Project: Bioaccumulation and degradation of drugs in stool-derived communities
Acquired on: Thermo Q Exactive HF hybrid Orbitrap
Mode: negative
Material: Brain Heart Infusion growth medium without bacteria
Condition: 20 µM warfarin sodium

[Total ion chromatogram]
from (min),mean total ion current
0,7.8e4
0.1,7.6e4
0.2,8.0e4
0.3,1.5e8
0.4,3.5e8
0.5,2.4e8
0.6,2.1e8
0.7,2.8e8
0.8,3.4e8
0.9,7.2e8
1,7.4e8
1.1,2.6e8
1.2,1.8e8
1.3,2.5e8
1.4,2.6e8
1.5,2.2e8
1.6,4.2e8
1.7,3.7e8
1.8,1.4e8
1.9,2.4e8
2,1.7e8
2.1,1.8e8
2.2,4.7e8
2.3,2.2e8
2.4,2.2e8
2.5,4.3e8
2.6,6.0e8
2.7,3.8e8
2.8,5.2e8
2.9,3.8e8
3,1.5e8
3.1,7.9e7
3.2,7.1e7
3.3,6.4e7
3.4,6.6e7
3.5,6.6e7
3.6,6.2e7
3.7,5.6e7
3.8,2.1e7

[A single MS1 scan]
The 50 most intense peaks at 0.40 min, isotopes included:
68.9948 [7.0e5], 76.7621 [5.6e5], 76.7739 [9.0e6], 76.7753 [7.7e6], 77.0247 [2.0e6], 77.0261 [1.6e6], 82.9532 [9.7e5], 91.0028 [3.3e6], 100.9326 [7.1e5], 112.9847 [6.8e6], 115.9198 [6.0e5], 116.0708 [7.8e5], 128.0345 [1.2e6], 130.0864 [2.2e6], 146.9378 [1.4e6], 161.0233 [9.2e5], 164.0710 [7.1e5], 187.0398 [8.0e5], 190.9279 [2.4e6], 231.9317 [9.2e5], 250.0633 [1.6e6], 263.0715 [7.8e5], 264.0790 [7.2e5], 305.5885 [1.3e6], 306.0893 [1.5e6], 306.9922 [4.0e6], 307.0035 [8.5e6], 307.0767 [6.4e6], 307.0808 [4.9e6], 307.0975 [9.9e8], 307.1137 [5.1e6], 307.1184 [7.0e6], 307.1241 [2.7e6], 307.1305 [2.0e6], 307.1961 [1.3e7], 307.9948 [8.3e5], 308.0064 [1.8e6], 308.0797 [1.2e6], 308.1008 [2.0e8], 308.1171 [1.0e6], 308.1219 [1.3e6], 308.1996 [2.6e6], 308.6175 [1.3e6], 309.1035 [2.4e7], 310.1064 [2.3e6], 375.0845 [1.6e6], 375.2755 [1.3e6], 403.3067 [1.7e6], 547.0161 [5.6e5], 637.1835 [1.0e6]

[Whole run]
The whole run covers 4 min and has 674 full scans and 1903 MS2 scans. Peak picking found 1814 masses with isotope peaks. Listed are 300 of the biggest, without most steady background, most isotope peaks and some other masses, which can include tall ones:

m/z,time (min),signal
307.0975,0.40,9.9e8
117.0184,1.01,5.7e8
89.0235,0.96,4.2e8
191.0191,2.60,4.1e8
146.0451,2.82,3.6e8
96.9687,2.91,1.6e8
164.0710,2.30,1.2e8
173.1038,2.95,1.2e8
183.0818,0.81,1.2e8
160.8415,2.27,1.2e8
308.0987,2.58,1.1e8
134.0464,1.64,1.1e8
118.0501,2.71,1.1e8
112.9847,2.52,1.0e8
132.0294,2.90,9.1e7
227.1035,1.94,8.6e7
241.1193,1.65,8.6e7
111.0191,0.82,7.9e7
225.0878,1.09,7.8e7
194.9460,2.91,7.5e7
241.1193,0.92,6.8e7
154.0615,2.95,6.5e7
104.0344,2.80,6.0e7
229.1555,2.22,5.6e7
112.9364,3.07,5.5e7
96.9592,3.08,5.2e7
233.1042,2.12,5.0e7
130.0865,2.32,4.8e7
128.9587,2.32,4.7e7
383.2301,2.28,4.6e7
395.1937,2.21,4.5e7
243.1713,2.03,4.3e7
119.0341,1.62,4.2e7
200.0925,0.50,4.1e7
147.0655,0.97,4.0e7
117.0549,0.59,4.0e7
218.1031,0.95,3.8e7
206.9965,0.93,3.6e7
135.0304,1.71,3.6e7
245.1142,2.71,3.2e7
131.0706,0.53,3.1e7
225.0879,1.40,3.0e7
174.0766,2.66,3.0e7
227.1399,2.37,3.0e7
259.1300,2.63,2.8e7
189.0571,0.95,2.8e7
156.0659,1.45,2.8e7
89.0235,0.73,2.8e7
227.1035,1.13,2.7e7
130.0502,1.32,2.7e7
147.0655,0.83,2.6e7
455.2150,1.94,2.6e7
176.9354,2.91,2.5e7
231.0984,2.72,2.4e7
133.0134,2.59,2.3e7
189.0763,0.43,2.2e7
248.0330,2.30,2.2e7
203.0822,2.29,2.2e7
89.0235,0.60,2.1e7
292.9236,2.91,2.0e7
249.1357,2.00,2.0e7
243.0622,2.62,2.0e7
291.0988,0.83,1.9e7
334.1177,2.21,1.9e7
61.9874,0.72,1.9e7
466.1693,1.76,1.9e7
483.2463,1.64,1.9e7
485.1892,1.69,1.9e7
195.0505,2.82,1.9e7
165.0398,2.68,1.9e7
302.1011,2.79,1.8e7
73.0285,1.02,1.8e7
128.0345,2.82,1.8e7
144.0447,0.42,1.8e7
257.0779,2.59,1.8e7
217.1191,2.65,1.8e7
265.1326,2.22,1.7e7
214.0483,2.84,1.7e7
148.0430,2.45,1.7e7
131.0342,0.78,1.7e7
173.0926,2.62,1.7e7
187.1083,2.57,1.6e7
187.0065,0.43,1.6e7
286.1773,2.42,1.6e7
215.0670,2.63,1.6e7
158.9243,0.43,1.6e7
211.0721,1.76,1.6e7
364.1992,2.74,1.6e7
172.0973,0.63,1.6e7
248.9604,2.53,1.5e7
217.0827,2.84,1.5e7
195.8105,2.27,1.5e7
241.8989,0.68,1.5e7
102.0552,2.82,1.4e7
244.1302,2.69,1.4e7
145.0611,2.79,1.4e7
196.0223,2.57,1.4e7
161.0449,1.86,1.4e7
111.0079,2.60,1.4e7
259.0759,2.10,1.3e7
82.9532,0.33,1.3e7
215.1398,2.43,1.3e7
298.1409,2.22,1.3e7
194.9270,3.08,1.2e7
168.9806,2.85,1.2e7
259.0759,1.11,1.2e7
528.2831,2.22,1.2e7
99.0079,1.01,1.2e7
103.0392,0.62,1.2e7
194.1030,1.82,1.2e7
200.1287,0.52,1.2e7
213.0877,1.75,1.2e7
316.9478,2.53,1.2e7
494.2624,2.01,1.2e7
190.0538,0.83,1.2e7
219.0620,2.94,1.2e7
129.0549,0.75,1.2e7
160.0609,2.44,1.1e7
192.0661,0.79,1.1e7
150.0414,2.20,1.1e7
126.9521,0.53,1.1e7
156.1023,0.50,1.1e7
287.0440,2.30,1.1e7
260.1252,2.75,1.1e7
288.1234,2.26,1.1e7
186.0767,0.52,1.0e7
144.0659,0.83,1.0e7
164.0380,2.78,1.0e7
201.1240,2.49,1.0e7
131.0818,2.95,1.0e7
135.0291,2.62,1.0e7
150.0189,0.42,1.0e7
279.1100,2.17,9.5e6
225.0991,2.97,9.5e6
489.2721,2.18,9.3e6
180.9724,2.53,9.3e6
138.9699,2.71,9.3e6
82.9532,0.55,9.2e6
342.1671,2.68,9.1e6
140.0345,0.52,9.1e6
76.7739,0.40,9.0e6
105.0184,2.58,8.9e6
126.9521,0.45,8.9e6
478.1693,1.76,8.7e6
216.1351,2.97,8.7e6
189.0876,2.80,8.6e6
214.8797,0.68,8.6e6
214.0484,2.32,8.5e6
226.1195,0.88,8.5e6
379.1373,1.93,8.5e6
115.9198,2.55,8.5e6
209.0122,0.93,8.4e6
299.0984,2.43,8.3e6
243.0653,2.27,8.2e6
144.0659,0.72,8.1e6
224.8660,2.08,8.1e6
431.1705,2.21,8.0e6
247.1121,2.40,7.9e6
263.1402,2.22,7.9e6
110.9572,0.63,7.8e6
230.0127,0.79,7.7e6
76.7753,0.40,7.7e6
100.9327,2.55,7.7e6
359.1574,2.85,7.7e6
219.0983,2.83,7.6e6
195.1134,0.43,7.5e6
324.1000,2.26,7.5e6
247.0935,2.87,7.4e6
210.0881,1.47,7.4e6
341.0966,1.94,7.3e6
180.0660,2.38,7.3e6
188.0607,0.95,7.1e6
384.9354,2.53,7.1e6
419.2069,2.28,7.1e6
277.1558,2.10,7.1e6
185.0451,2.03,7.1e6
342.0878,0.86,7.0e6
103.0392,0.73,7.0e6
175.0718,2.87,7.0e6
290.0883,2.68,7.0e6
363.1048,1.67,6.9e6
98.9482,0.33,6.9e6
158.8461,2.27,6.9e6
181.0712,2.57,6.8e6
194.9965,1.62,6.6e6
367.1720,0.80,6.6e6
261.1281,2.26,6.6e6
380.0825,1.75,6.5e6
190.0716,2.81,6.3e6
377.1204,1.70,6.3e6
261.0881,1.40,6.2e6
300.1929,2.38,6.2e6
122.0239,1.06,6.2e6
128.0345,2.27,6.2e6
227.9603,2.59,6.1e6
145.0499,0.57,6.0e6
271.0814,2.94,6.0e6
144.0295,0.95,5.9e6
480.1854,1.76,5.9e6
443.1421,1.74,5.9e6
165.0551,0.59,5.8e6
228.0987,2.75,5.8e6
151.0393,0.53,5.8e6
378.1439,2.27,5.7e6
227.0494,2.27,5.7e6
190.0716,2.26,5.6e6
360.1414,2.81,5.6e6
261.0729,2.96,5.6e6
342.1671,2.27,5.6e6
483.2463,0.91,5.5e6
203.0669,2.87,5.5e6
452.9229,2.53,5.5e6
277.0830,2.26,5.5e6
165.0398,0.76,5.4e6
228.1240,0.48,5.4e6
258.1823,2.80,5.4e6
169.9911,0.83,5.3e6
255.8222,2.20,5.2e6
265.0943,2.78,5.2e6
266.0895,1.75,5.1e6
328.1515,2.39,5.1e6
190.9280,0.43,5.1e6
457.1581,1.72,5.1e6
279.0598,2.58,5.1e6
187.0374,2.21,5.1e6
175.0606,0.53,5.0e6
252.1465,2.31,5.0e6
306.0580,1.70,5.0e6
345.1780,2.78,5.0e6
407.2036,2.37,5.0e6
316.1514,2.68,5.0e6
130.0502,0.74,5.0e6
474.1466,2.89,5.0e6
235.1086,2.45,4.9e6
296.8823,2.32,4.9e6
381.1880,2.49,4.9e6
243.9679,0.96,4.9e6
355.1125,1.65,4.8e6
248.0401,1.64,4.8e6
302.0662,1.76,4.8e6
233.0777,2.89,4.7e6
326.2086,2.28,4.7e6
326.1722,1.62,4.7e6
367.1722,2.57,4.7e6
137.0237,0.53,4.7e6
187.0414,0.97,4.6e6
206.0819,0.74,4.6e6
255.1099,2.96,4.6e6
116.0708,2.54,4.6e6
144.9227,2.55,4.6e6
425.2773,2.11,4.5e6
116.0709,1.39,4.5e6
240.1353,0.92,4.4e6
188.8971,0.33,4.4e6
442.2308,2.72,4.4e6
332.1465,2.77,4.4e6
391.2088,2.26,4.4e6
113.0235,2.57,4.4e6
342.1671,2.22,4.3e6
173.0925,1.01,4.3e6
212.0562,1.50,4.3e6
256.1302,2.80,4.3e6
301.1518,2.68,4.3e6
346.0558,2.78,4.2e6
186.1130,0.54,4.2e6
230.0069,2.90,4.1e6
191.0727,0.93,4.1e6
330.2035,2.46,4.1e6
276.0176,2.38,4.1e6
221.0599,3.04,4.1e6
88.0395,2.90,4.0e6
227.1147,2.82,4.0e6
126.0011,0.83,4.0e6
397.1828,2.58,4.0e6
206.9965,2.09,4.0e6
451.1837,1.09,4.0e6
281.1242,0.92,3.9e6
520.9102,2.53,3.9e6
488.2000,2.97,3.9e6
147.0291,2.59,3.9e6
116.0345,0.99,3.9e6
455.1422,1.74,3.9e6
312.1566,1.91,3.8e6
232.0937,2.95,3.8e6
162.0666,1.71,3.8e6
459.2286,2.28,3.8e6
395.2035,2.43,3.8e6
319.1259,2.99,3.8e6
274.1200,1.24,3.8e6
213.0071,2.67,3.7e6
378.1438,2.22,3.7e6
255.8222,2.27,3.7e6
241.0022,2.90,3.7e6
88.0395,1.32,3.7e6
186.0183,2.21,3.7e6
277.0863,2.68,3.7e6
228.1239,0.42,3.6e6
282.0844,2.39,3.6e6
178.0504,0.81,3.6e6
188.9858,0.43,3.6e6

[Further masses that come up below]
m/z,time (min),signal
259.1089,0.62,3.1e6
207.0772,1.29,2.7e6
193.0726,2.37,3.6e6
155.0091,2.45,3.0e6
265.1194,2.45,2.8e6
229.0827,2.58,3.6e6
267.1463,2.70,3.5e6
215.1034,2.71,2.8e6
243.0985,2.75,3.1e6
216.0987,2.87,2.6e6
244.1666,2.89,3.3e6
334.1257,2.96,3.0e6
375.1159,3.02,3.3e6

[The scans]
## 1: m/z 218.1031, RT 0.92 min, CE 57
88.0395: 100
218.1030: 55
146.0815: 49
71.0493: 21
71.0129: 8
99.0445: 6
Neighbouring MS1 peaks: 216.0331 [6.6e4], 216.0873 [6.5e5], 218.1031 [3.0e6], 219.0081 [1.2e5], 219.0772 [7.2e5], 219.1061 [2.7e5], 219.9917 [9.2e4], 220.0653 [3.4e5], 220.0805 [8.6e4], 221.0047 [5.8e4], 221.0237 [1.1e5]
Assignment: pantothenic acid, C9H17NO5, [M-H]-, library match (level 2). SMILES CC(C)(CO)C(O)C(=O)NCCC(=O)O.
Peak assignments:
71.0129 = C3H3O2-
71.0493 = C4H7O- (piece *C(C)(C)CO)
88.0395 = C3H6NO2-
99.0445 = C5H7O2-
146.0815 = C6H12NO3- (piece *NC(=O)C(O)C(C)(C)CO)
218.1030 = C9H16NO5- precursor

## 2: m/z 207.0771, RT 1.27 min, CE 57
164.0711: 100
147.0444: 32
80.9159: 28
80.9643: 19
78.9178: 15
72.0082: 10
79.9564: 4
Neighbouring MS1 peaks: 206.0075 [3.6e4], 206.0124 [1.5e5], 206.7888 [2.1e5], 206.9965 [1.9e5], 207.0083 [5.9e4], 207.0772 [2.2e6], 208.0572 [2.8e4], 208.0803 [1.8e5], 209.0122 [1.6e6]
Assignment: Likely N-carbamoylphenylalanine, NC(=O)NC(Cc1ccccc1)C(=O)O (C10H12N2O3, [M-H]-). Estimated probability 0.77. Class: Carboxylic acids and derivatives.
Peak assignments:
72.0082 = C2H2NO2-
147.0444 = C9H7O2- (piece *C(Cc1ccccc1)C(=O)O)
164.0711 = C9H10NO2- loss of HNCO
Ranked candidates for C10H12N2O3 [M-H]-:
N-carbamoylphenylalanine, NC(=O)NC(Cc1ccccc1)C(=O)O 0.77
not listed 0.23

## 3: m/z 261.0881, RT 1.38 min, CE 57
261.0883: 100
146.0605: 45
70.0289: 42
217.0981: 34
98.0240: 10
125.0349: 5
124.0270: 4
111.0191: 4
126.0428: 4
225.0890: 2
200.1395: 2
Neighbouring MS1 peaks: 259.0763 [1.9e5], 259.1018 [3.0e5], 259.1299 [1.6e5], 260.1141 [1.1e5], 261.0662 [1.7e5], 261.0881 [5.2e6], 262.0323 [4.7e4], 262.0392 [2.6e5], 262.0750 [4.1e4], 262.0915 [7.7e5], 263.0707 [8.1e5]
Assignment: [M-H]- of C13H14N2O4; a weak lead is O=C(O)CC1NC(=O)C(Cc2ccccc2)NC1=O or something close to it. Estimated probability 0.67. Class: Carboxylic acids and derivatives.
Peak assignments:
70.0289 = C3H4NO-
98.0240 = C4H4NO2-
111.0191 = C4H3N2O2-
125.0349 = C5H5N2O2-
146.0605 = C9H8NO-
217.0981 = C12H13N2O2- loss of CO2
261.0883 = C13H13N2O4- precursor

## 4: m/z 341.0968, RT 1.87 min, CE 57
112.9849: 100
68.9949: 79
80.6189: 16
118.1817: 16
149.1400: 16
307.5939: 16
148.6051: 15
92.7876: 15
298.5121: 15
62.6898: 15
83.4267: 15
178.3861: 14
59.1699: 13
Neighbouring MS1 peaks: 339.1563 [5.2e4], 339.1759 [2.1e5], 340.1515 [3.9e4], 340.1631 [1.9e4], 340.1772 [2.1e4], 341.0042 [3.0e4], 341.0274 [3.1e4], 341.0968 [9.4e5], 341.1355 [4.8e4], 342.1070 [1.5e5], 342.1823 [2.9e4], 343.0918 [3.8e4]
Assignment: [M+CF3COO]- of C10H16N2O4; a weak lead is Pyroglutamylvaline, CC(C)C(NC(=O)C1CCC(=O)N1)C(=O)O or something close to it. Estimated probability 0.57. Class: Carboxylic acids and derivatives. Another ion of the same compound would help confirm this.
Peak assignments:
68.9949 = CF3-
112.9849 = C2F3O2-

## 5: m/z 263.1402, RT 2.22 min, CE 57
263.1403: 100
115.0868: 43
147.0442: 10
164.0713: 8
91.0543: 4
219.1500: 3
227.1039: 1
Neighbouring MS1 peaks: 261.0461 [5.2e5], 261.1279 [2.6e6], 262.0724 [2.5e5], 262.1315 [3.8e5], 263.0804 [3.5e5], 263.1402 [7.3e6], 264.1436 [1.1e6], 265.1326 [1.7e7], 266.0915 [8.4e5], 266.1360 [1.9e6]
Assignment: [M-H]-, C14H20N2O3, c1ccccc1CC(NC(=O)C(N)C(C)C)C(=O)O, Valylphenylalanine [level 2].
Peak assignments:
91.0543 = C7H7- (piece *Cc1ccccc1)
115.0868 = C5H11N2O- (piece *NC(=O)C(N)C(C)C)
147.0442 = C9H7O2- (piece *C(Cc1ccccc1)C(=O)O)
164.0713 = C9H10NO2- (piece *NC(Cc1ccccc1)C(=O)O)
219.1500 = C13H19N2O- loss of CO2
263.1403 = C14H19N2O3- precursor

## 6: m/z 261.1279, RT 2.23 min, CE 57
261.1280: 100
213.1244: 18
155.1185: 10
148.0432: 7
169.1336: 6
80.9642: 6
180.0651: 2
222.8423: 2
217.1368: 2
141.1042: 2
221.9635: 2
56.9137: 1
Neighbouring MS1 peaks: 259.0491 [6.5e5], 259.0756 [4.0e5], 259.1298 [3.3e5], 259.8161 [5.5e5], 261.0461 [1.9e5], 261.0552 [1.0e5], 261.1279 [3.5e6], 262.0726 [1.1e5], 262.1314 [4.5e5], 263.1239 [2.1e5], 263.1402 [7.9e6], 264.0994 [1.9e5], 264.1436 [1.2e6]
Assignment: [M-H]- of C11H22N2O3S; a weak lead is Leu-met, CSCCC(NC(=O)C(N)CC(C)C)C(=O)O or something close to it. Estimated probability 0.53. Class: Carboxylic acids and derivatives.
Peak assignments:
80.9642 = HO3S-
148.0432 = C5H10NO2S-
155.1185 = C8H15N2O-
169.1336 = C9H17N2O- loss of C2H4O2S
213.1244 = C10H17N2O3- loss of CH4S
217.1368 = C10H21N2OS- loss of CO2
261.1280 = C11H21N2O3S- precursor
Ranked candidates for C11H22N2O3S [M-H]-:
H-Ile-Met-OH, CCC(C)C(N)C(=O)NC(CCSC)C(=O)O 0.18
Leu-met, CSCCC(NC(=O)C(N)CC(C)C)C(=O)O 0.18
not listed 0.64

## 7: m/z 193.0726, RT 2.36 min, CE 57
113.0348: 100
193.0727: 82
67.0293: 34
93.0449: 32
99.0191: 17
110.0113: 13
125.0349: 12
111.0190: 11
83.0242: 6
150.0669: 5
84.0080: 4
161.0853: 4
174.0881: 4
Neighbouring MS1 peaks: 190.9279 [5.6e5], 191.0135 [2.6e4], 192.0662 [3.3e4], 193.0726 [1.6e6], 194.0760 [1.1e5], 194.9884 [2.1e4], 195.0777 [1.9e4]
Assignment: [M-H]- of C8H10N4O2; a weak lead is Cyclo(-Gly-His), O=C1CNC(=O)C(Cc2cnc[nH]2)N1 or something close to it. Estimated probability 0.65. Class: Carboxylic acids and derivatives.
Peak assignments:
67.0293 = C3H3N2-
83.0242 = C3H3N2O-
84.0080 = C3H2NO2-
93.0449 = C5H5N2-
99.0191 = C3H3N2O2- loss of C5H6N2
111.0190 = C4H3N2O2- loss of C4H6N2
113.0348 = C4H5N2O2- loss of C4H4N2
125.0349 = C5H5N2O2- loss of C3H4N2
150.0669 = C7H8N3O- loss of HNCO
193.0727 = C8H9N4O2- precursor

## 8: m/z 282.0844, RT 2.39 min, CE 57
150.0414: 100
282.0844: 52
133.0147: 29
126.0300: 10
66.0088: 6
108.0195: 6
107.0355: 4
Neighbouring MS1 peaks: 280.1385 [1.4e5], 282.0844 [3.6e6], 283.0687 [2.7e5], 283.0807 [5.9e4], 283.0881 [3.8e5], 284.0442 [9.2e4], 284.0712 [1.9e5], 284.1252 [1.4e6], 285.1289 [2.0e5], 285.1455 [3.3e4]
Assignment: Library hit: Guanosine; C10H13N5O5; [M-H]-; C(O)C1OC(n2cnc3c(=O)nc(N)[nH]c32)C(O)C1O.
Peak assignments:
108.0195 = C4H2N3O-
126.0300 = C4H4N3O2-
150.0414 = C5H4N5O- (piece *n1cnc2c(=O)nc(N)[nH]c21)
282.0844 = C10H12N5O5- precursor

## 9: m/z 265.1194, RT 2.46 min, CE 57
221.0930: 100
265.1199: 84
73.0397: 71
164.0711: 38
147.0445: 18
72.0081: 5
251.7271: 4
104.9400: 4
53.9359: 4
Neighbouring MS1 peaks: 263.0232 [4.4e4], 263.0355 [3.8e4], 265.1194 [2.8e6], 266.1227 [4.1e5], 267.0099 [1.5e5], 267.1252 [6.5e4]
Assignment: H-Thr-Phe-OH, CC(O)C(N)C(=O)NC(Cc1ccccc1)C(=O)O or a close isomer (C13H18N2O4, [M-H]-). Estimated probability 0.95.
Peak assignments:
72.0081 = C2H2NO2-
73.0397 = C2H5N2O-
147.0445 = C9H7O2-
164.0711 = C9H10NO2-
221.0930 = C11H13N2O3- loss of C2H4O
265.1199 = C13H17N2O4- precursor

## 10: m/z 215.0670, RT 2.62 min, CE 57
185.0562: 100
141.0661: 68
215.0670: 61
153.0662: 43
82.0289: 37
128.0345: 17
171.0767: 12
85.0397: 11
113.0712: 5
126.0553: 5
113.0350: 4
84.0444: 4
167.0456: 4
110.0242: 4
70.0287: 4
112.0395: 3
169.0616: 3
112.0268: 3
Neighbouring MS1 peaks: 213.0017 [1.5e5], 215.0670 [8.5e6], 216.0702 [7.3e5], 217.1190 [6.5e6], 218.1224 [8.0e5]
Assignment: Likely O=C1CCC(C(=O)NC(CO)C(=O)O)N1 or a close isomer (C8H12N2O5, [M-H]-). Estimated probability 0.72.
Peak assignments:
82.0289 = C4H4NO-
84.0444 = C4H6NO-
85.0397 = C3H5N2O-
113.0350 = C4H5N2O2-
113.0712 = C5H9N2O-
126.0553 = C6H8NO2- loss of C2H3NO3
128.0345 = C5H6NO3- loss of C3H5NO2
141.0661 = C6H9N2O2- loss of C2H2O3
153.0662 = C7H9N2O2- loss of CH2O3
171.0767 = C7H11N2O3- loss of CO2
185.0562 = C7H9N2O4- loss of CH2O
215.0670 = C8H11N2O5- precursor

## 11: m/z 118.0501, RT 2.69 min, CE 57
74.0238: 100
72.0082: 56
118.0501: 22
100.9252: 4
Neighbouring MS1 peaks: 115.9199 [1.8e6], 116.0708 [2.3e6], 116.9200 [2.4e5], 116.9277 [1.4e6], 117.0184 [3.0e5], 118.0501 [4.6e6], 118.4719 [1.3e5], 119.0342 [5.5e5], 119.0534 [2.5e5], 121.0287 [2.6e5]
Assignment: [M-H]- of C4H9NO3: threonine, CC(O)C(N)C(=O)O. Estimated probability 0.93.
Peak assignments:
72.0082 = C2H2NO2- loss of C2H6O
74.0238 = C2H4NO2- glycinate
118.0501 = C4H8NO3- precursor
Ranked candidates for C4H9NO3 [M-H]-:
threonine, CC(O)C(N)C(=O)O 0.93
not listed 0.07

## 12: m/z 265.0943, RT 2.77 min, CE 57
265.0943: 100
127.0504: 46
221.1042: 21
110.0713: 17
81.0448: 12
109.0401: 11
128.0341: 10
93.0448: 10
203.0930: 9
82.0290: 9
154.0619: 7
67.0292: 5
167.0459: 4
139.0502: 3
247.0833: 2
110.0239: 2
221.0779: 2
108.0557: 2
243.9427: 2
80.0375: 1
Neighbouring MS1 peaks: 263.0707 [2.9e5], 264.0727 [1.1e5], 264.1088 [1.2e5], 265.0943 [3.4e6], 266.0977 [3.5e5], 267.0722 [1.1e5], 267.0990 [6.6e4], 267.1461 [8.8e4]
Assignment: Likely O=C1CCC(C(=O)NC(Cc2cnc[nH]2)C(=O)O)N1 or a close isomer (C11H14N4O4, [M-H]-). Estimated probability 0.71. Class: Carboxylic acids and derivatives.
Peak assignments:
67.0292 = C3H3N2-
81.0448 = C4H5N2-
82.0290 = C4H4NO-
93.0448 = C5H5N2-
108.0557 = C5H6N3-
109.0401 = C5H5N2O-
110.0239 = C5H4NO2-
110.0713 = C5H8N3-
127.0504 = C5H7N2O2-
128.0341 = C5H6NO3-
139.0502 = C6H7N2O2-
154.0619 = C6H8N3O2-
167.0459 = C7H7N2O3- loss of C4H6N2O
203.0930 = C10H11N4O- loss of CH2O3
221.1042 = C10H13N4O2- loss of CO2
247.0833 = C11H11N4O3- loss of H2O
265.0943 = C11H13N4O4- precursor

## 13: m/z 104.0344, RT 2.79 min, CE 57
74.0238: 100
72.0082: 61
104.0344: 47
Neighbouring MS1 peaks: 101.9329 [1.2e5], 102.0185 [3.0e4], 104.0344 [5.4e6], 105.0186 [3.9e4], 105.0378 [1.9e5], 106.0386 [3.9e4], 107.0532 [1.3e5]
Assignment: Likely SERINE, NC(CO)C(=O)O (C3H7NO3, [M-H]-). Estimated probability 0.86. Class: Carboxylic acids and derivatives. This scan alone may not settle the call.
Peak assignments:
72.0082 = C2H2NO2- loss of CH4O
74.0238 = C2H4NO2- glycinate
104.0344 = C3H6NO3- precursor
Ranked candidates for C3H7NO3 [M-H]-:
SERINE, NC(CO)C(=O)O 0.86
not listed 0.14

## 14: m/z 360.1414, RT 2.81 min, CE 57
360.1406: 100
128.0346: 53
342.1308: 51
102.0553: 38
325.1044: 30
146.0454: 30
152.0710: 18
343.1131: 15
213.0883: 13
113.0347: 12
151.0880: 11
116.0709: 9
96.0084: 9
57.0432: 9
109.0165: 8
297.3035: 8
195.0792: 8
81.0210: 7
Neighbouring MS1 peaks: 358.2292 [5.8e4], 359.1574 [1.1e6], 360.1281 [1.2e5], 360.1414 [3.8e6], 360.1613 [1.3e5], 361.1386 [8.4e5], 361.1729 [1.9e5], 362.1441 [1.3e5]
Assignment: Likely Asp-Val-Glu, CC(C)C(NC(=O)C(N)CC(=O)O)C(=O)NC(CCC(=O)O)C(=O)O or a close isomer (C14H23N3O8, [M-H]-). Estimated probability 0.70. Class: Polypeptides.
Peak assignments:
96.0084 = C4H2NO2-
102.0553 = C4H8NO2-
113.0347 = C4H5N2O2-
116.0709 = C5H10NO2-
128.0346 = C5H6NO3-
146.0454 = C5H8NO4-
151.0880 = C8H11N2O-
152.0710 = C8H10NO2-
213.0883 = C9H13N2O4-
325.1044 = C14H17N2O7- loss of H2O + NH3
342.1308 = C14H20N3O7- loss of H2O
343.1131 = C14H19N2O8- loss of NH3
360.1406 = C14H22N3O8- precursor

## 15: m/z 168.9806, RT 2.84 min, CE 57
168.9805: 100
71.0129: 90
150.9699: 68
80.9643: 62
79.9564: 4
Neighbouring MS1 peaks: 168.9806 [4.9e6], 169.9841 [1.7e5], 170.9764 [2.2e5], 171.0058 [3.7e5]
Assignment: Likely 3-sulfolactic acid, O=C(O)C(O)CS(=O)(=O)O (C3H6O6S, [M-H]-). Estimated probability 0.77.
Peak assignments:
71.0129 = C3H3O2- loss of H2O4S
80.9643 = HO3S- loss of C3H4O3
150.9699 = C3H3O5S- loss of H2O
168.9805 = C3H5O6S- precursor
Ranked candidates for C3H6O6S [M-H]-:
3-sulfolactic acid, O=C(O)C(O)CS(=O)(=O)O 0.77
not listed 0.23

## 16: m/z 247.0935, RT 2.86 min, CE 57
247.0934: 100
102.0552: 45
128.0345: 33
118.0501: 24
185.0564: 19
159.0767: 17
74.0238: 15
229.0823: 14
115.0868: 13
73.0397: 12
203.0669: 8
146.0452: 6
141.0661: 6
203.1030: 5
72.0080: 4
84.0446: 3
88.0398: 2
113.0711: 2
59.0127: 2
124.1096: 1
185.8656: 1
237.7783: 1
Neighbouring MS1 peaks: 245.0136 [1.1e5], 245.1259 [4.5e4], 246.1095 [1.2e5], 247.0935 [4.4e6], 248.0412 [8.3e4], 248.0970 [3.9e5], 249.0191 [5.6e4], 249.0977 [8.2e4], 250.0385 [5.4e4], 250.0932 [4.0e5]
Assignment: [M-H]- of C9H16N2O6; a weak lead is Thr-Glu, CC(O)C(N)C(=O)NC(CCC(=O)O)C(=O)O or something close to it. Estimated probability 0.66. Class: Carboxylic acids and derivatives.
Peak assignments:
72.0080 = C2H2NO2-
73.0397 = C2H5N2O-
74.0238 = C2H4NO2-
84.0446 = C4H6NO-
102.0552 = C4H8NO2-
115.0868 = C5H11N2O-
118.0501 = C4H8NO3-
128.0345 = C5H6NO3-
141.0661 = C6H9N2O2-
146.0452 = C5H8NO4-
159.0767 = C6H11N2O3- loss of C3H4O3
185.0564 = C7H9N2O4- loss of C2H6O2
203.0669 = C7H11N2O5- loss of C2H4O
203.1030 = C8H15N2O4- loss of CO2
229.0823 = C9H13N2O5- loss of H2O
247.0934 = C9H15N2O6- precursor

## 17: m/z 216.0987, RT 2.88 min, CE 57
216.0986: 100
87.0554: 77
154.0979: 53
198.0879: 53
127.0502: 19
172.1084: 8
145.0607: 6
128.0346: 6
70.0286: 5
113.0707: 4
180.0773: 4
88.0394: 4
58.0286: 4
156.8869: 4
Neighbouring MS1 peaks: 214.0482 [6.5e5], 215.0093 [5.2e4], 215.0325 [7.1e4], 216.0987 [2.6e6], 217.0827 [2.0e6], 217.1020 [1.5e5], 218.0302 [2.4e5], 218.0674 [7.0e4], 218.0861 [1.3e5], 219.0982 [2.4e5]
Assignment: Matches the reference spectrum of Alanyl-l-glutamine. Formula C8H15N3O4, ion [M-H]-, structure CC(N)C(=O)NC(CCC(N)=O)C(=O)O. Belongs to Organic acids and derivatives > Carboxylic acids and derivatives.
Peak assignments:
87.0554 = C3H7N2O-
127.0502 = C5H7N2O2- loss of C3H7NO2
145.0607 = C5H9N2O3- loss of C3H5NO
154.0979 = C7H12N3O- loss of CH2O3
172.1084 = C7H14N3O2- loss of CO2
180.0773 = C8H10N3O2- loss of 2 H2O
198.0879 = C8H12N3O3- loss of H2O
216.0986 = C8H14N3O4- precursor

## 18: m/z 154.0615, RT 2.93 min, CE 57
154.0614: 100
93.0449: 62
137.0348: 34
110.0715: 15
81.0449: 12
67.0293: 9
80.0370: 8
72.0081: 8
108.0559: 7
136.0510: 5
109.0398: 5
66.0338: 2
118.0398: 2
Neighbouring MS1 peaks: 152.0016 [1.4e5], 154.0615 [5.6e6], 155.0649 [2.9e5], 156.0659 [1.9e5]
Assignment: Level 2: histidine | C6H9N3O2 | [M-H]- | NC(Cc1cnc[nH]1)C(=O)O. Compound class: Organic acids and derivatives > Carboxylic acids and derivatives.
Peak assignments:
66.0338 = C4H4N- loss of C2H4N2O2
67.0293 = C3H3N2- loss of C3H5NO2
72.0081 = C2H2NO2- loss of C4H6N2
81.0449 = C4H5N2- (piece *Cc1cnc[nH]1)
93.0449 = C5H5N2- loss of CH3NO2
108.0559 = C5H6N3- loss of CH2O2
109.0398 = C5H5N2O- loss of CH3NO
110.0715 = C5H8N3- loss of CO2
118.0398 = C6H4N3- loss of 2 H2O
136.0510 = C6H6N3O- loss of H2O
137.0348 = C6H5N2O2- loss of NH3
154.0614 = C6H8N3O2- precursor

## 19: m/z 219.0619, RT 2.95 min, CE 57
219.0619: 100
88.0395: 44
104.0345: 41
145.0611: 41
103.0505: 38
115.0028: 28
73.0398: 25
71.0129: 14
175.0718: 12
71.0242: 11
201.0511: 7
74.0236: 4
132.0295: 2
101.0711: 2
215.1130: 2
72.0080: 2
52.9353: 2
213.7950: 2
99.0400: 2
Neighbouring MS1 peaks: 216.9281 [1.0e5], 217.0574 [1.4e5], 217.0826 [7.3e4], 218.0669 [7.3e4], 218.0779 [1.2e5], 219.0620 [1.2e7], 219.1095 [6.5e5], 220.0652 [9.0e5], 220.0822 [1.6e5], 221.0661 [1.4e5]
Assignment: [M-H]- of C7H12N2O6; a weak lead is H-ser-asp-oh, NC(CO)C(=O)NC(CC(=O)O)C(=O)O or something close to it. Estimated probability 0.63. Class: Carboxylic acids and derivatives.
Peak assignments:
71.0129 = C3H3O2-
71.0242 = C2H3N2O-
73.0398 = C2H5N2O-
74.0236 = C2H4NO2-
88.0395 = C3H6NO2-
101.0711 = C4H9N2O-
103.0505 = C3H7N2O2-
104.0345 = C3H6NO3-
115.0028 = C4H3O4-
132.0295 = C4H6NO4- loss of C3H5NO2
145.0611 = C5H9N2O3- loss of C2H2O3
175.0718 = C6H11N2O4- loss of CO2
201.0511 = C7H9N2O5- loss of H2O
219.0619 = C7H11N2O6- precursor

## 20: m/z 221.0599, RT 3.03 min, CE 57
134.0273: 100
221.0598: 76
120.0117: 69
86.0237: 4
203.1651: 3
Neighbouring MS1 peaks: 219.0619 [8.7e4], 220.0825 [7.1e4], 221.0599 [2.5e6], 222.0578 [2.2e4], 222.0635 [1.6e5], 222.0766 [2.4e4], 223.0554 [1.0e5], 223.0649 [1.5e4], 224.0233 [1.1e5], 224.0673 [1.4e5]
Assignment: [M-H]- of C7H14N2O4S: Cystathionine, NC(CCSCC(N)C(=O)O)C(=O)O. Estimated probability 0.96. Class: Carboxylic acids and derivatives.
Peak assignments:
120.0117 = C3H6NO2S-
134.0273 = C4H8NO2S- loss of C3H5NO2
221.0598 = C7H13N2O4S- precursor
Ranked candidates for C7H14N2O4S [M-H]-:
Cystathionine, NC(CCSCC(N)C(=O)O)C(=O)O 0.96
not listed 0.04

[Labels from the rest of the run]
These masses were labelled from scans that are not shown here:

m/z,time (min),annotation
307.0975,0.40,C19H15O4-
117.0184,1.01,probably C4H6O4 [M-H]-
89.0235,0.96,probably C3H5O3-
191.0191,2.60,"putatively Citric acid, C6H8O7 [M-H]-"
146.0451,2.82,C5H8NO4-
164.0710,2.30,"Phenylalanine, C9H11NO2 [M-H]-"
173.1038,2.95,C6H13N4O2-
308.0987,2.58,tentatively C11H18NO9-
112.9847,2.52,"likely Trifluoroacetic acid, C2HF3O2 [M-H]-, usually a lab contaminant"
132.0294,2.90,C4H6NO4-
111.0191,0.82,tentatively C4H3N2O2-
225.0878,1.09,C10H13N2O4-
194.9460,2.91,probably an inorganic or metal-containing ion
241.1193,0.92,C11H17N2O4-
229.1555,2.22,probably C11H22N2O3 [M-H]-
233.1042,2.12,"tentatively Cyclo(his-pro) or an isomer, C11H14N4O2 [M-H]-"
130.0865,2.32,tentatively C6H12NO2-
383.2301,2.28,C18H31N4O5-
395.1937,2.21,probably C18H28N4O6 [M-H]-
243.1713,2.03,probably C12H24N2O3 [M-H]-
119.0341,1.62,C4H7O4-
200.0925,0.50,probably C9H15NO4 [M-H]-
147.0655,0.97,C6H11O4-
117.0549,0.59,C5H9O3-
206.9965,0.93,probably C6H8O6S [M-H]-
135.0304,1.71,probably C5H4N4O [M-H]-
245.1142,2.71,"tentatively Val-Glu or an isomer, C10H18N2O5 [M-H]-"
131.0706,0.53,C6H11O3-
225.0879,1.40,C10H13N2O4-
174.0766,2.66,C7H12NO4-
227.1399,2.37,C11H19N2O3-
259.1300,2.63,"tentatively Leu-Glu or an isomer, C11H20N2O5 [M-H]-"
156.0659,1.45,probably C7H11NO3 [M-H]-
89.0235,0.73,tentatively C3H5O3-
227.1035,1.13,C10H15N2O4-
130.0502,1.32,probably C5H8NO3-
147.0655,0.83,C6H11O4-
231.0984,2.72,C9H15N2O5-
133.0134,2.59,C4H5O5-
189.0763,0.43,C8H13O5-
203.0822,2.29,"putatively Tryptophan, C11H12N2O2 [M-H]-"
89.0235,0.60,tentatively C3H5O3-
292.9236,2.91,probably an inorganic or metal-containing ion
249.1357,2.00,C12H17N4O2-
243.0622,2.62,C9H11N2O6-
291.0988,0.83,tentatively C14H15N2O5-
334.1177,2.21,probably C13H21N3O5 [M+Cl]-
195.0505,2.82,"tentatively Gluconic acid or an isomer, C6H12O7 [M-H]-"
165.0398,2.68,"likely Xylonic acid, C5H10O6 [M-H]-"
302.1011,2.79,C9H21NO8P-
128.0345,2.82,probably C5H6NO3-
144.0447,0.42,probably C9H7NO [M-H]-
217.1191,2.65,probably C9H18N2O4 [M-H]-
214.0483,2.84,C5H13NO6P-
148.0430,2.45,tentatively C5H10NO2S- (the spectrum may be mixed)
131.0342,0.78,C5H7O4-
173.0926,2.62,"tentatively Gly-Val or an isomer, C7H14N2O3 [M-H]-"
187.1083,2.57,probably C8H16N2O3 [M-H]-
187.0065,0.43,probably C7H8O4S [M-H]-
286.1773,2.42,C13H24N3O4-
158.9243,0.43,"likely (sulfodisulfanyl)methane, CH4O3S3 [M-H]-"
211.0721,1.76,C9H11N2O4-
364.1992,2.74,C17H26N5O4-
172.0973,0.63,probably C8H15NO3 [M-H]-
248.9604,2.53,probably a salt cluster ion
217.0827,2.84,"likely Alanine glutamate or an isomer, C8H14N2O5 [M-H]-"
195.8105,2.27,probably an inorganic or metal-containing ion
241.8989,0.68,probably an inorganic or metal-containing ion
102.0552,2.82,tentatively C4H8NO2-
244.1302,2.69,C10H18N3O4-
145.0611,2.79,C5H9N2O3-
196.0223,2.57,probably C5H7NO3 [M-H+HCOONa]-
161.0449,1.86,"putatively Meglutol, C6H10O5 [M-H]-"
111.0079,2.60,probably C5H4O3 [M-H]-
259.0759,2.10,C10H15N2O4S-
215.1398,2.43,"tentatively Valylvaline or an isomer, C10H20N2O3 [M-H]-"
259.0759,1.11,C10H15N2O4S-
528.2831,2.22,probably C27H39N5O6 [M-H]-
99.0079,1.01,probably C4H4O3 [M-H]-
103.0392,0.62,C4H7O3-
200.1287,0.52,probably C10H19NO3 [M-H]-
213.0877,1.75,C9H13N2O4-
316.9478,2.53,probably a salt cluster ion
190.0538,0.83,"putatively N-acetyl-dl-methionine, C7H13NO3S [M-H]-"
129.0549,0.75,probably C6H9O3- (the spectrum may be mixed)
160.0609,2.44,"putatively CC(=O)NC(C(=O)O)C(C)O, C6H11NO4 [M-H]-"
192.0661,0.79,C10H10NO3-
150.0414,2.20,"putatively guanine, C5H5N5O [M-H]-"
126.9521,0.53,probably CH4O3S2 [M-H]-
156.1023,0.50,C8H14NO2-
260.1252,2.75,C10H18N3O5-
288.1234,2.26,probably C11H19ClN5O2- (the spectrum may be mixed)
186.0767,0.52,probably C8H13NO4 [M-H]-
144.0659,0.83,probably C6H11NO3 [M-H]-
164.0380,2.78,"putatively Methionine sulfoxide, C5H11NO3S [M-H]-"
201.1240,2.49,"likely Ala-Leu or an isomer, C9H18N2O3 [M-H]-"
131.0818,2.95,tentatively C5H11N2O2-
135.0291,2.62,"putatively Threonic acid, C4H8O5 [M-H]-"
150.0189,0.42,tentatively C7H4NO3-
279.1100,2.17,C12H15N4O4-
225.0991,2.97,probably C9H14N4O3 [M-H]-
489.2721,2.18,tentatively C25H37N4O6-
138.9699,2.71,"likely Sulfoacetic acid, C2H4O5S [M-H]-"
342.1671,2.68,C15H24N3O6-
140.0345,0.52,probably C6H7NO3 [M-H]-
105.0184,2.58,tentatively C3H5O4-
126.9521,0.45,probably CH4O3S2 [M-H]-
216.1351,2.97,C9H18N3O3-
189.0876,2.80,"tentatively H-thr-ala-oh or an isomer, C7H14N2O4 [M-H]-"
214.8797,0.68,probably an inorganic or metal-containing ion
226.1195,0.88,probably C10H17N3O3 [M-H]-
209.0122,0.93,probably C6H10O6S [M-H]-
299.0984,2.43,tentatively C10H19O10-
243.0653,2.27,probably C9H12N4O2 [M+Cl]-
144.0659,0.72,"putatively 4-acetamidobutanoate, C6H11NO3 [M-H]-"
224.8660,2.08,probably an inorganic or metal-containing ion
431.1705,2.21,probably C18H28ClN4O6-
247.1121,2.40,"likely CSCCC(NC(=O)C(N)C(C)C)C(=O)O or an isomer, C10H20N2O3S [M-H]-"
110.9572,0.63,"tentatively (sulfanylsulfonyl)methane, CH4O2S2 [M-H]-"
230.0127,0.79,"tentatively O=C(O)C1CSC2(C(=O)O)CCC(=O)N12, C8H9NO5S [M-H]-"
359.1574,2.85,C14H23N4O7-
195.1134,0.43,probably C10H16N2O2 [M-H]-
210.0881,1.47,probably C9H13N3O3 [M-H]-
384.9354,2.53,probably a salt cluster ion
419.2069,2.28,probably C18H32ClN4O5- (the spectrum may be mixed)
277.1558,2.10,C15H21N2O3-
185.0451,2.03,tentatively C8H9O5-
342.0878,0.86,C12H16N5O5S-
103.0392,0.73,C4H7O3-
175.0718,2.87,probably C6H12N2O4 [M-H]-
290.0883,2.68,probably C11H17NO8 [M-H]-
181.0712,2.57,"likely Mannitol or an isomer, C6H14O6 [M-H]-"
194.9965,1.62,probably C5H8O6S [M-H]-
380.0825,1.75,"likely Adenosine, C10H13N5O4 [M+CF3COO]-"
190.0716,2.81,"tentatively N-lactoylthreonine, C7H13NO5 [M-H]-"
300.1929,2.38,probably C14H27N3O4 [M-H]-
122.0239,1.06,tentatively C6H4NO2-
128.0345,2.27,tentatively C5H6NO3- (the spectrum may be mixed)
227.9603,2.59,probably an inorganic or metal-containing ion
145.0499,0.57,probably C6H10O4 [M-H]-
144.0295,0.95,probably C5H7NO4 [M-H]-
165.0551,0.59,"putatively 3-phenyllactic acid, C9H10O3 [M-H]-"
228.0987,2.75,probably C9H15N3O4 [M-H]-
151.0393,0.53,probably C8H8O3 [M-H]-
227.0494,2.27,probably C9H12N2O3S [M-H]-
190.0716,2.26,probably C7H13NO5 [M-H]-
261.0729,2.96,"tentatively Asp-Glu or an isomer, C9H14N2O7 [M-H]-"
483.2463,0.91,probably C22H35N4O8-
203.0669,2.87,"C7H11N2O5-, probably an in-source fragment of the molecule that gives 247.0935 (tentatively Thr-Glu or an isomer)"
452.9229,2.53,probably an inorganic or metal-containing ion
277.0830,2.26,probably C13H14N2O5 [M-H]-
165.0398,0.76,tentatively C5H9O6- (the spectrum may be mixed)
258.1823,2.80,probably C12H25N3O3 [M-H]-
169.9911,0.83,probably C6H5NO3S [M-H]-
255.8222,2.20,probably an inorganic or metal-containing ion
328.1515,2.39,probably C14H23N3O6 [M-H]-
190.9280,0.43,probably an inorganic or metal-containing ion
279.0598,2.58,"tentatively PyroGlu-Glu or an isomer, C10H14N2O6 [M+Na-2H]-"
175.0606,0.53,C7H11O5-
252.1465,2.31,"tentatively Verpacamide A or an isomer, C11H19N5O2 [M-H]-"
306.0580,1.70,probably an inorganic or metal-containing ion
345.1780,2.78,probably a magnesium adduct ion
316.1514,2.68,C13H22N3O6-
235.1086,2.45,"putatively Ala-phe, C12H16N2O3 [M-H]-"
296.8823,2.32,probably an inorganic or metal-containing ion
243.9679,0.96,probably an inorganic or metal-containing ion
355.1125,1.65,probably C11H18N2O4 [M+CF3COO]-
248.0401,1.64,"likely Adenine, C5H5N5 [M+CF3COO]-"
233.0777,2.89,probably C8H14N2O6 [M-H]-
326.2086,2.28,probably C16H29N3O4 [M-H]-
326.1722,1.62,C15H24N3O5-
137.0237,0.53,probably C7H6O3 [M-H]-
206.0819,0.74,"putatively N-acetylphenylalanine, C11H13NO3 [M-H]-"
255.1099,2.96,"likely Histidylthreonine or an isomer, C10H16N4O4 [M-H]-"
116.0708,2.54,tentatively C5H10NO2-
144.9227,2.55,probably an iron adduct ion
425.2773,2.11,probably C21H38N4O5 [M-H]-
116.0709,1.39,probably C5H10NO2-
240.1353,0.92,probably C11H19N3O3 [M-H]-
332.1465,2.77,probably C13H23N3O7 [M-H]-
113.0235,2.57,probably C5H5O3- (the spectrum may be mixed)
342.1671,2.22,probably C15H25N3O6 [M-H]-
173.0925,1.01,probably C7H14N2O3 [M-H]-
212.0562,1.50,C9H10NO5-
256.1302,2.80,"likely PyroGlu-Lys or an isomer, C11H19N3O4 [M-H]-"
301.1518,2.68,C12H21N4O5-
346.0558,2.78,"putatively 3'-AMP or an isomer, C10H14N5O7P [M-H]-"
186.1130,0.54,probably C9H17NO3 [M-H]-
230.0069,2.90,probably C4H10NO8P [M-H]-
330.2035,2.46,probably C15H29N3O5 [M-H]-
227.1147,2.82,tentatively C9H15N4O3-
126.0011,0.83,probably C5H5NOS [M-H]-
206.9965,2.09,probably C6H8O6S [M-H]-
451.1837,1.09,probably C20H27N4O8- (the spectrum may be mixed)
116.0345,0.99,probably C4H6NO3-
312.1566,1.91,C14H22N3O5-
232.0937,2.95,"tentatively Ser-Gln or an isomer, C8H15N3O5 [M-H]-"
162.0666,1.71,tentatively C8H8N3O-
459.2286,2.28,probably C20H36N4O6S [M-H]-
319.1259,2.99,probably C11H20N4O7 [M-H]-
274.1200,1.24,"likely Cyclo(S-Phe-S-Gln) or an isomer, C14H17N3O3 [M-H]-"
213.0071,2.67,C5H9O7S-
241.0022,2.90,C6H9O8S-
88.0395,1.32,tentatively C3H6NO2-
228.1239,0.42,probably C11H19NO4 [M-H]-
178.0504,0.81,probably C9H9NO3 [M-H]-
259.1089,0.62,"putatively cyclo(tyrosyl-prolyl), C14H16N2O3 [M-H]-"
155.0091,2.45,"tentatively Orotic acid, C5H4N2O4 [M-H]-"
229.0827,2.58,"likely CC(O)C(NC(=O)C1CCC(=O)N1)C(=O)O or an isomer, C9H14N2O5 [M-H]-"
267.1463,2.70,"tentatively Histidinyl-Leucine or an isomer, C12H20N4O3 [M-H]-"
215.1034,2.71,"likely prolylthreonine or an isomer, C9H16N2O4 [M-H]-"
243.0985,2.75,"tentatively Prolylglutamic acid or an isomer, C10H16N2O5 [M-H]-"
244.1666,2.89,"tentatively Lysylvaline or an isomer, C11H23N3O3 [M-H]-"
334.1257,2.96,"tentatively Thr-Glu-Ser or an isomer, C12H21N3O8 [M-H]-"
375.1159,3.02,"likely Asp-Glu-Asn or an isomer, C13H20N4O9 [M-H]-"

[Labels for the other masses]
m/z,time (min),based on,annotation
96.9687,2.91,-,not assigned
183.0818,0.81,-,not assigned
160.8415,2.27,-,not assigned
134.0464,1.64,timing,probably [M-H]- of the molecule that gives 248.0401 (likely Adenine)
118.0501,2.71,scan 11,"threonine, C4H9NO3 [M-H]-"
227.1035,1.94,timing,probably [M-H]- of the molecule that gives 341.0966 (tentatively Pyroglutamylvaline or an isomer)
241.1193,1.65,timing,probably [M-H]- of the molecule that gives 355.1125 (C11H18N2O4)
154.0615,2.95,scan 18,"putatively histidine, C6H9N3O2 [M-H]-"
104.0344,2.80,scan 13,"likely SERINE, C3H7NO3 [M-H]-"
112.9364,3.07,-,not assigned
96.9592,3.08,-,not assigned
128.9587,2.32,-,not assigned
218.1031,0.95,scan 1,"putatively pantothenic acid, C9H17NO5 [M-H]-"
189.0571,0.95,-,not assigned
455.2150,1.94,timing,probably [2M-H]- of the molecule that gives 341.0966 (tentatively Pyroglutamylvaline or an isomer)
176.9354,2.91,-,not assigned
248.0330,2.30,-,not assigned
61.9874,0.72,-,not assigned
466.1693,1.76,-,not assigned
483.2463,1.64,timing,probably [2M-H]- of the molecule that gives 355.1125 (C11H18N2O4)
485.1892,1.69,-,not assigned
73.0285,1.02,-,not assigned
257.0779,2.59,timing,probably [M-H]- of the molecule that gives 279.0598 (tentatively PyroGlu-Glu or an isomer)
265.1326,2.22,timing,probably [M+Cl]- of the molecule that gives 229.1555 (C11H22N2O3)
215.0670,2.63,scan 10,"likely O=C1CCC(C(=O)NC(CO)C(=O)O)N1 or an isomer, C8H12N2O5 [M-H]-"
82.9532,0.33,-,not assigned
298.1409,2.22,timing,probably [M-H]- of the molecule that gives 334.1177 (C13H21N3O5)
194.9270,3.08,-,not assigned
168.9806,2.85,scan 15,"likely 3-sulfolactic acid, C3H6O6S [M-H]-"
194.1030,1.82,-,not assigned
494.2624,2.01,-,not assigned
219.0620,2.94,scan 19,"tentatively H-ser-asp-oh or an isomer, C7H12N2O6 [M-H]-"
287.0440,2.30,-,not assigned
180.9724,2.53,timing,"probably [M-H+HCOONa]- of the molecule that gives 112.9847 (likely Trifluoroacetic acid), usually a lab contaminant"
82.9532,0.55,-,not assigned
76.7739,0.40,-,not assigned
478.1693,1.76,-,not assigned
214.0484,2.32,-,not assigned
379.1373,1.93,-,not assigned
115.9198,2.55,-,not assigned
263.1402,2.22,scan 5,"putatively Valylphenylalanine, C14H20N2O3 [M-H]-"
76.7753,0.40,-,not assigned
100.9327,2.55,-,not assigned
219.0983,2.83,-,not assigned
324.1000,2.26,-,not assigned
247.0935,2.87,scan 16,"tentatively Thr-Glu or an isomer, C9H16N2O6 [M-H]-"
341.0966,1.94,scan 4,"tentatively Pyroglutamylvaline or an isomer, C10H16N2O4 [M+CF3COO]-"
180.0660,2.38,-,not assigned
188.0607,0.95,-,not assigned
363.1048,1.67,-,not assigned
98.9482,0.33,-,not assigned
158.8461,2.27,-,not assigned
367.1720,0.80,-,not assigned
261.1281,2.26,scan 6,"tentatively Leu-met or an isomer, C11H22N2O3S [M-H]-"
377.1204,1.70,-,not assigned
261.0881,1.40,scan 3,"tentatively O=C(O)CC1NC(=O)C(Cc2ccccc2)NC1=O or an isomer, C13H14N2O4 [M-H]-"
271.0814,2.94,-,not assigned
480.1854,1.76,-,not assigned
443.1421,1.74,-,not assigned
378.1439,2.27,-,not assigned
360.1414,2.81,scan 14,"likely Asp-Val-Glu or an isomer, C14H23N3O8 [M-H]-"
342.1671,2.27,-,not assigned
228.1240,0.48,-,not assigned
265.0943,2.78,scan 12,"likely O=C1CCC(C(=O)NC(Cc2cnc[nH]2)C(=O)O)N1 or an isomer, C11H14N4O4 [M-H]-"
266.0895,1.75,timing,probably [M-H]- of the molecule that gives 380.0825 (likely Adenosine)
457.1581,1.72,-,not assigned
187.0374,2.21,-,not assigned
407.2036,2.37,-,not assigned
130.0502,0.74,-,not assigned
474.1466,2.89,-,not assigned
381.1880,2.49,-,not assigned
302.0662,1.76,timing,probably [M+Cl]- of the molecule that gives 380.0825 (likely Adenosine)
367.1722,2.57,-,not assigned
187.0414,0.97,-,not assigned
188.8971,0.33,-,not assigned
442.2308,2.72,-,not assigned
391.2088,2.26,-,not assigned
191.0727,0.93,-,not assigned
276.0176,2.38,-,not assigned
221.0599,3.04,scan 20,"Cystathionine, C7H14N2O4S [M-H]-"
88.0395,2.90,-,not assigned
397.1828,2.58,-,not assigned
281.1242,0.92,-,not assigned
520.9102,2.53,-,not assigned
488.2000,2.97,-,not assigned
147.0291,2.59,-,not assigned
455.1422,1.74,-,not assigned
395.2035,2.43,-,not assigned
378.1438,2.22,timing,probably [M+Cl]- of the molecule that gives 342.1671 (C15H25N3O6)
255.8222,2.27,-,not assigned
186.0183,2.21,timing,probably [M+Cl]- of the molecule that gives 150.0414 (putatively guanine)
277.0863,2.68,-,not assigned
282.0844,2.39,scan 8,"putatively Guanosine, C10H13N5O5 [M-H]-"
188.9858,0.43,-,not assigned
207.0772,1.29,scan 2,"likely N-carbamoylphenylalanine, C10H12N2O3 [M-H]-"
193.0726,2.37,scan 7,"tentatively Cyclo(-Gly-His) or an isomer, C8H10N4O2 [M-H]-"
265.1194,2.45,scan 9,"H-Thr-Phe-OH or an isomer, C13H18N2O4 [M-H]-"
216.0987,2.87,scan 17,"putatively Alanyl-l-glutamine, C8H15N3O4 [M-H]-"

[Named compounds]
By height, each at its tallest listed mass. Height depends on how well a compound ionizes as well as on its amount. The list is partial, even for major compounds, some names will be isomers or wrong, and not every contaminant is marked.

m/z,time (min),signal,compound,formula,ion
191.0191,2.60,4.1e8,putatively Citric acid,C6H8O7,[M-H]-
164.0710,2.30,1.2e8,Phenylalanine,C9H11NO2,[M-H]-
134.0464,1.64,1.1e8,likely Adenine,C5H5N5,probably [M-H]-
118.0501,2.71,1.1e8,threonine,C4H9NO3,[M-H]-
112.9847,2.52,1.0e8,"likely Trifluoroacetic acid, usually a lab contaminant",C2HF3O2,[M-H]-
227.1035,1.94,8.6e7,tentatively Pyroglutamylvaline or an isomer,C10H16N2O4,probably [M-H]-
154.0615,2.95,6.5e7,putatively histidine,C6H9N3O2,[M-H]-
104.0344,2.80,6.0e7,likely SERINE,C3H7NO3,[M-H]-
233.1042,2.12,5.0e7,tentatively Cyclo(his-pro) or an isomer,C11H14N4O2,[M-H]-
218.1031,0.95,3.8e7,putatively pantothenic acid,C9H17NO5,[M-H]-
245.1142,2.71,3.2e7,tentatively Val-Glu or an isomer,C10H18N2O5,[M-H]-
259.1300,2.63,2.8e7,tentatively Leu-Glu or an isomer,C11H20N2O5,[M-H]-
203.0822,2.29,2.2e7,putatively Tryptophan,C11H12N2O2,[M-H]-
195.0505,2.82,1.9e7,tentatively Gluconic acid or an isomer,C6H12O7,[M-H]-
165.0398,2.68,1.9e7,likely Xylonic acid,C5H10O6,[M-H]-
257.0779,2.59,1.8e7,tentatively PyroGlu-Glu or an isomer,C10H14N2O6,probably [M-H]-
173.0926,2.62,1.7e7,tentatively Gly-Val or an isomer,C7H14N2O3,[M-H]-
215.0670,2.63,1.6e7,likely O=C1CCC(C(=O)NC(CO)C(=O)O)N1 or an isomer,C8H12N2O5,[M-H]-
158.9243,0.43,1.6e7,likely (sulfodisulfanyl)methane,CH4O3S3,[M-H]-
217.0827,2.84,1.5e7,likely Alanine glutamate or an isomer,C8H14N2O5,[M-H]-
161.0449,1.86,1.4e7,putatively Meglutol,C6H10O5,[M-H]-
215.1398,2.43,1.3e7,tentatively Valylvaline or an isomer,C10H20N2O3,[M-H]-
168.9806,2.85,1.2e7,likely 3-sulfolactic acid,C3H6O6S,[M-H]-
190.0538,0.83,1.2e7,putatively N-acetyl-dl-methionine,C7H13NO3S,[M-H]-
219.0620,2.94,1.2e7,tentatively H-ser-asp-oh or an isomer,C7H12N2O6,[M-H]-
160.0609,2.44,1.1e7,putatively CC(=O)NC(C(=O)O)C(C)O,C6H11NO4,[M-H]-
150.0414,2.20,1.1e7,putatively guanine,C5H5N5O,[M-H]-
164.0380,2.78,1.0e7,putatively Methionine sulfoxide,C5H11NO3S,[M-H]-
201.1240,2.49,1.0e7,likely Ala-Leu or an isomer,C9H18N2O3,[M-H]-
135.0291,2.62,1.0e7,putatively Threonic acid,C4H8O5,[M-H]-
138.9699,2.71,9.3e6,likely Sulfoacetic acid,C2H4O5S,[M-H]-
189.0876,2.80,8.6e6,tentatively H-thr-ala-oh or an isomer,C7H14N2O4,[M-H]-
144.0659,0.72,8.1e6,putatively 4-acetamidobutanoate,C6H11NO3,[M-H]-
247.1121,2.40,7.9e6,likely CSCCC(NC(=O)C(N)C(C)C)C(=O)O or an isomer,C10H20N2O3S,[M-H]-
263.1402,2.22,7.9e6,putatively Valylphenylalanine,C14H20N2O3,[M-H]-
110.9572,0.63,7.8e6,tentatively (sulfanylsulfonyl)methane,CH4O2S2,[M-H]-
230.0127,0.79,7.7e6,tentatively O=C(O)C1CSC2(C(=O)O)CCC(=O)N12,C8H9NO5S,[M-H]-
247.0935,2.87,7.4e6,tentatively Thr-Glu or an isomer,C9H16N2O6,[M-H]-
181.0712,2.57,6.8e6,likely Mannitol or an isomer,C6H14O6,[M-H]-
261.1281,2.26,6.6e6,tentatively Leu-met or an isomer,C11H22N2O3S,[M-H]-
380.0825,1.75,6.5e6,likely Adenosine,C10H13N5O4,[M+CF3COO]-
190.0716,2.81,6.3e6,tentatively N-lactoylthreonine,C7H13NO5,[M-H]-
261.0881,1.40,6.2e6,tentatively O=C(O)CC1NC(=O)C(Cc2ccccc2)NC1=O or an isomer,C13H14N2O4,[M-H]-
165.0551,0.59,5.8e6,putatively 3-phenyllactic acid,C9H10O3,[M-H]-
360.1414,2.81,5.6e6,likely Asp-Val-Glu or an isomer,C14H23N3O8,[M-H]-
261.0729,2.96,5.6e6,tentatively Asp-Glu or an isomer,C9H14N2O7,[M-H]-
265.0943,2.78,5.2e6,likely O=C1CCC(C(=O)NC(Cc2cnc[nH]2)C(=O)O)N1 or an isomer,C11H14N4O4,[M-H]-
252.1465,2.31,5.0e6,tentatively Verpacamide A or an isomer,C11H19N5O2,[M-H]-
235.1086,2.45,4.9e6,putatively Ala-phe,C12H16N2O3,[M-H]-
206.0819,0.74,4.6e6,putatively N-acetylphenylalanine,C11H13NO3,[M-H]-
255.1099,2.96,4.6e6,likely Histidylthreonine or an isomer,C10H16N4O4,[M-H]-
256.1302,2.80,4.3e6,likely PyroGlu-Lys or an isomer,C11H19N3O4,[M-H]-
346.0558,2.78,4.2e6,putatively 3'-AMP or an isomer,C10H14N5O7P,[M-H]-
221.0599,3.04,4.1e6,Cystathionine,C7H14N2O4S,[M-H]-
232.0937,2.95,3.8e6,tentatively Ser-Gln or an isomer,C8H15N3O5,[M-H]-
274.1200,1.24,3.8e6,likely Cyclo(S-Phe-S-Gln) or an isomer,C14H17N3O3,[M-H]-
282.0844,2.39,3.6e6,putatively Guanosine,C10H13N5O5,[M-H]-
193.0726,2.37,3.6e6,tentatively Cyclo(-Gly-His) or an isomer,C8H10N4O2,[M-H]-
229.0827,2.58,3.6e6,likely CC(O)C(NC(=O)C1CCC(=O)N1)C(=O)O or an isomer,C9H14N2O5,[M-H]-
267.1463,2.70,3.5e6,tentatively Histidinyl-Leucine or an isomer,C12H20N4O3,[M-H]-
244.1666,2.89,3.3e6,tentatively Lysylvaline or an isomer,C11H23N3O3,[M-H]-
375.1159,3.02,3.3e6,likely Asp-Glu-Asn or an isomer,C13H20N4O9,[M-H]-
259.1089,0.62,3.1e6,putatively cyclo(tyrosyl-prolyl),C14H16N2O3,[M-H]-
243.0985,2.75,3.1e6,tentatively Prolylglutamic acid or an isomer,C10H16N2O5,[M-H]-
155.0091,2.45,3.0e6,tentatively Orotic acid,C5H4N2O4,[M-H]-
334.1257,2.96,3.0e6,tentatively Thr-Glu-Ser or an isomer,C12H21N3O8,[M-H]-
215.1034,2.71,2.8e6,likely prolylthreonine or an isomer,C9H16N2O4,[M-H]-
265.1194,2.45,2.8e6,H-Thr-Phe-OH or an isomer,C13H18N2O4,[M-H]-
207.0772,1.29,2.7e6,likely N-carbamoylphenylalanine,C10H12N2O3,[M-H]-
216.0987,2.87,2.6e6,putatively Alanyl-l-glutamine,C8H15N3O4,[M-H]-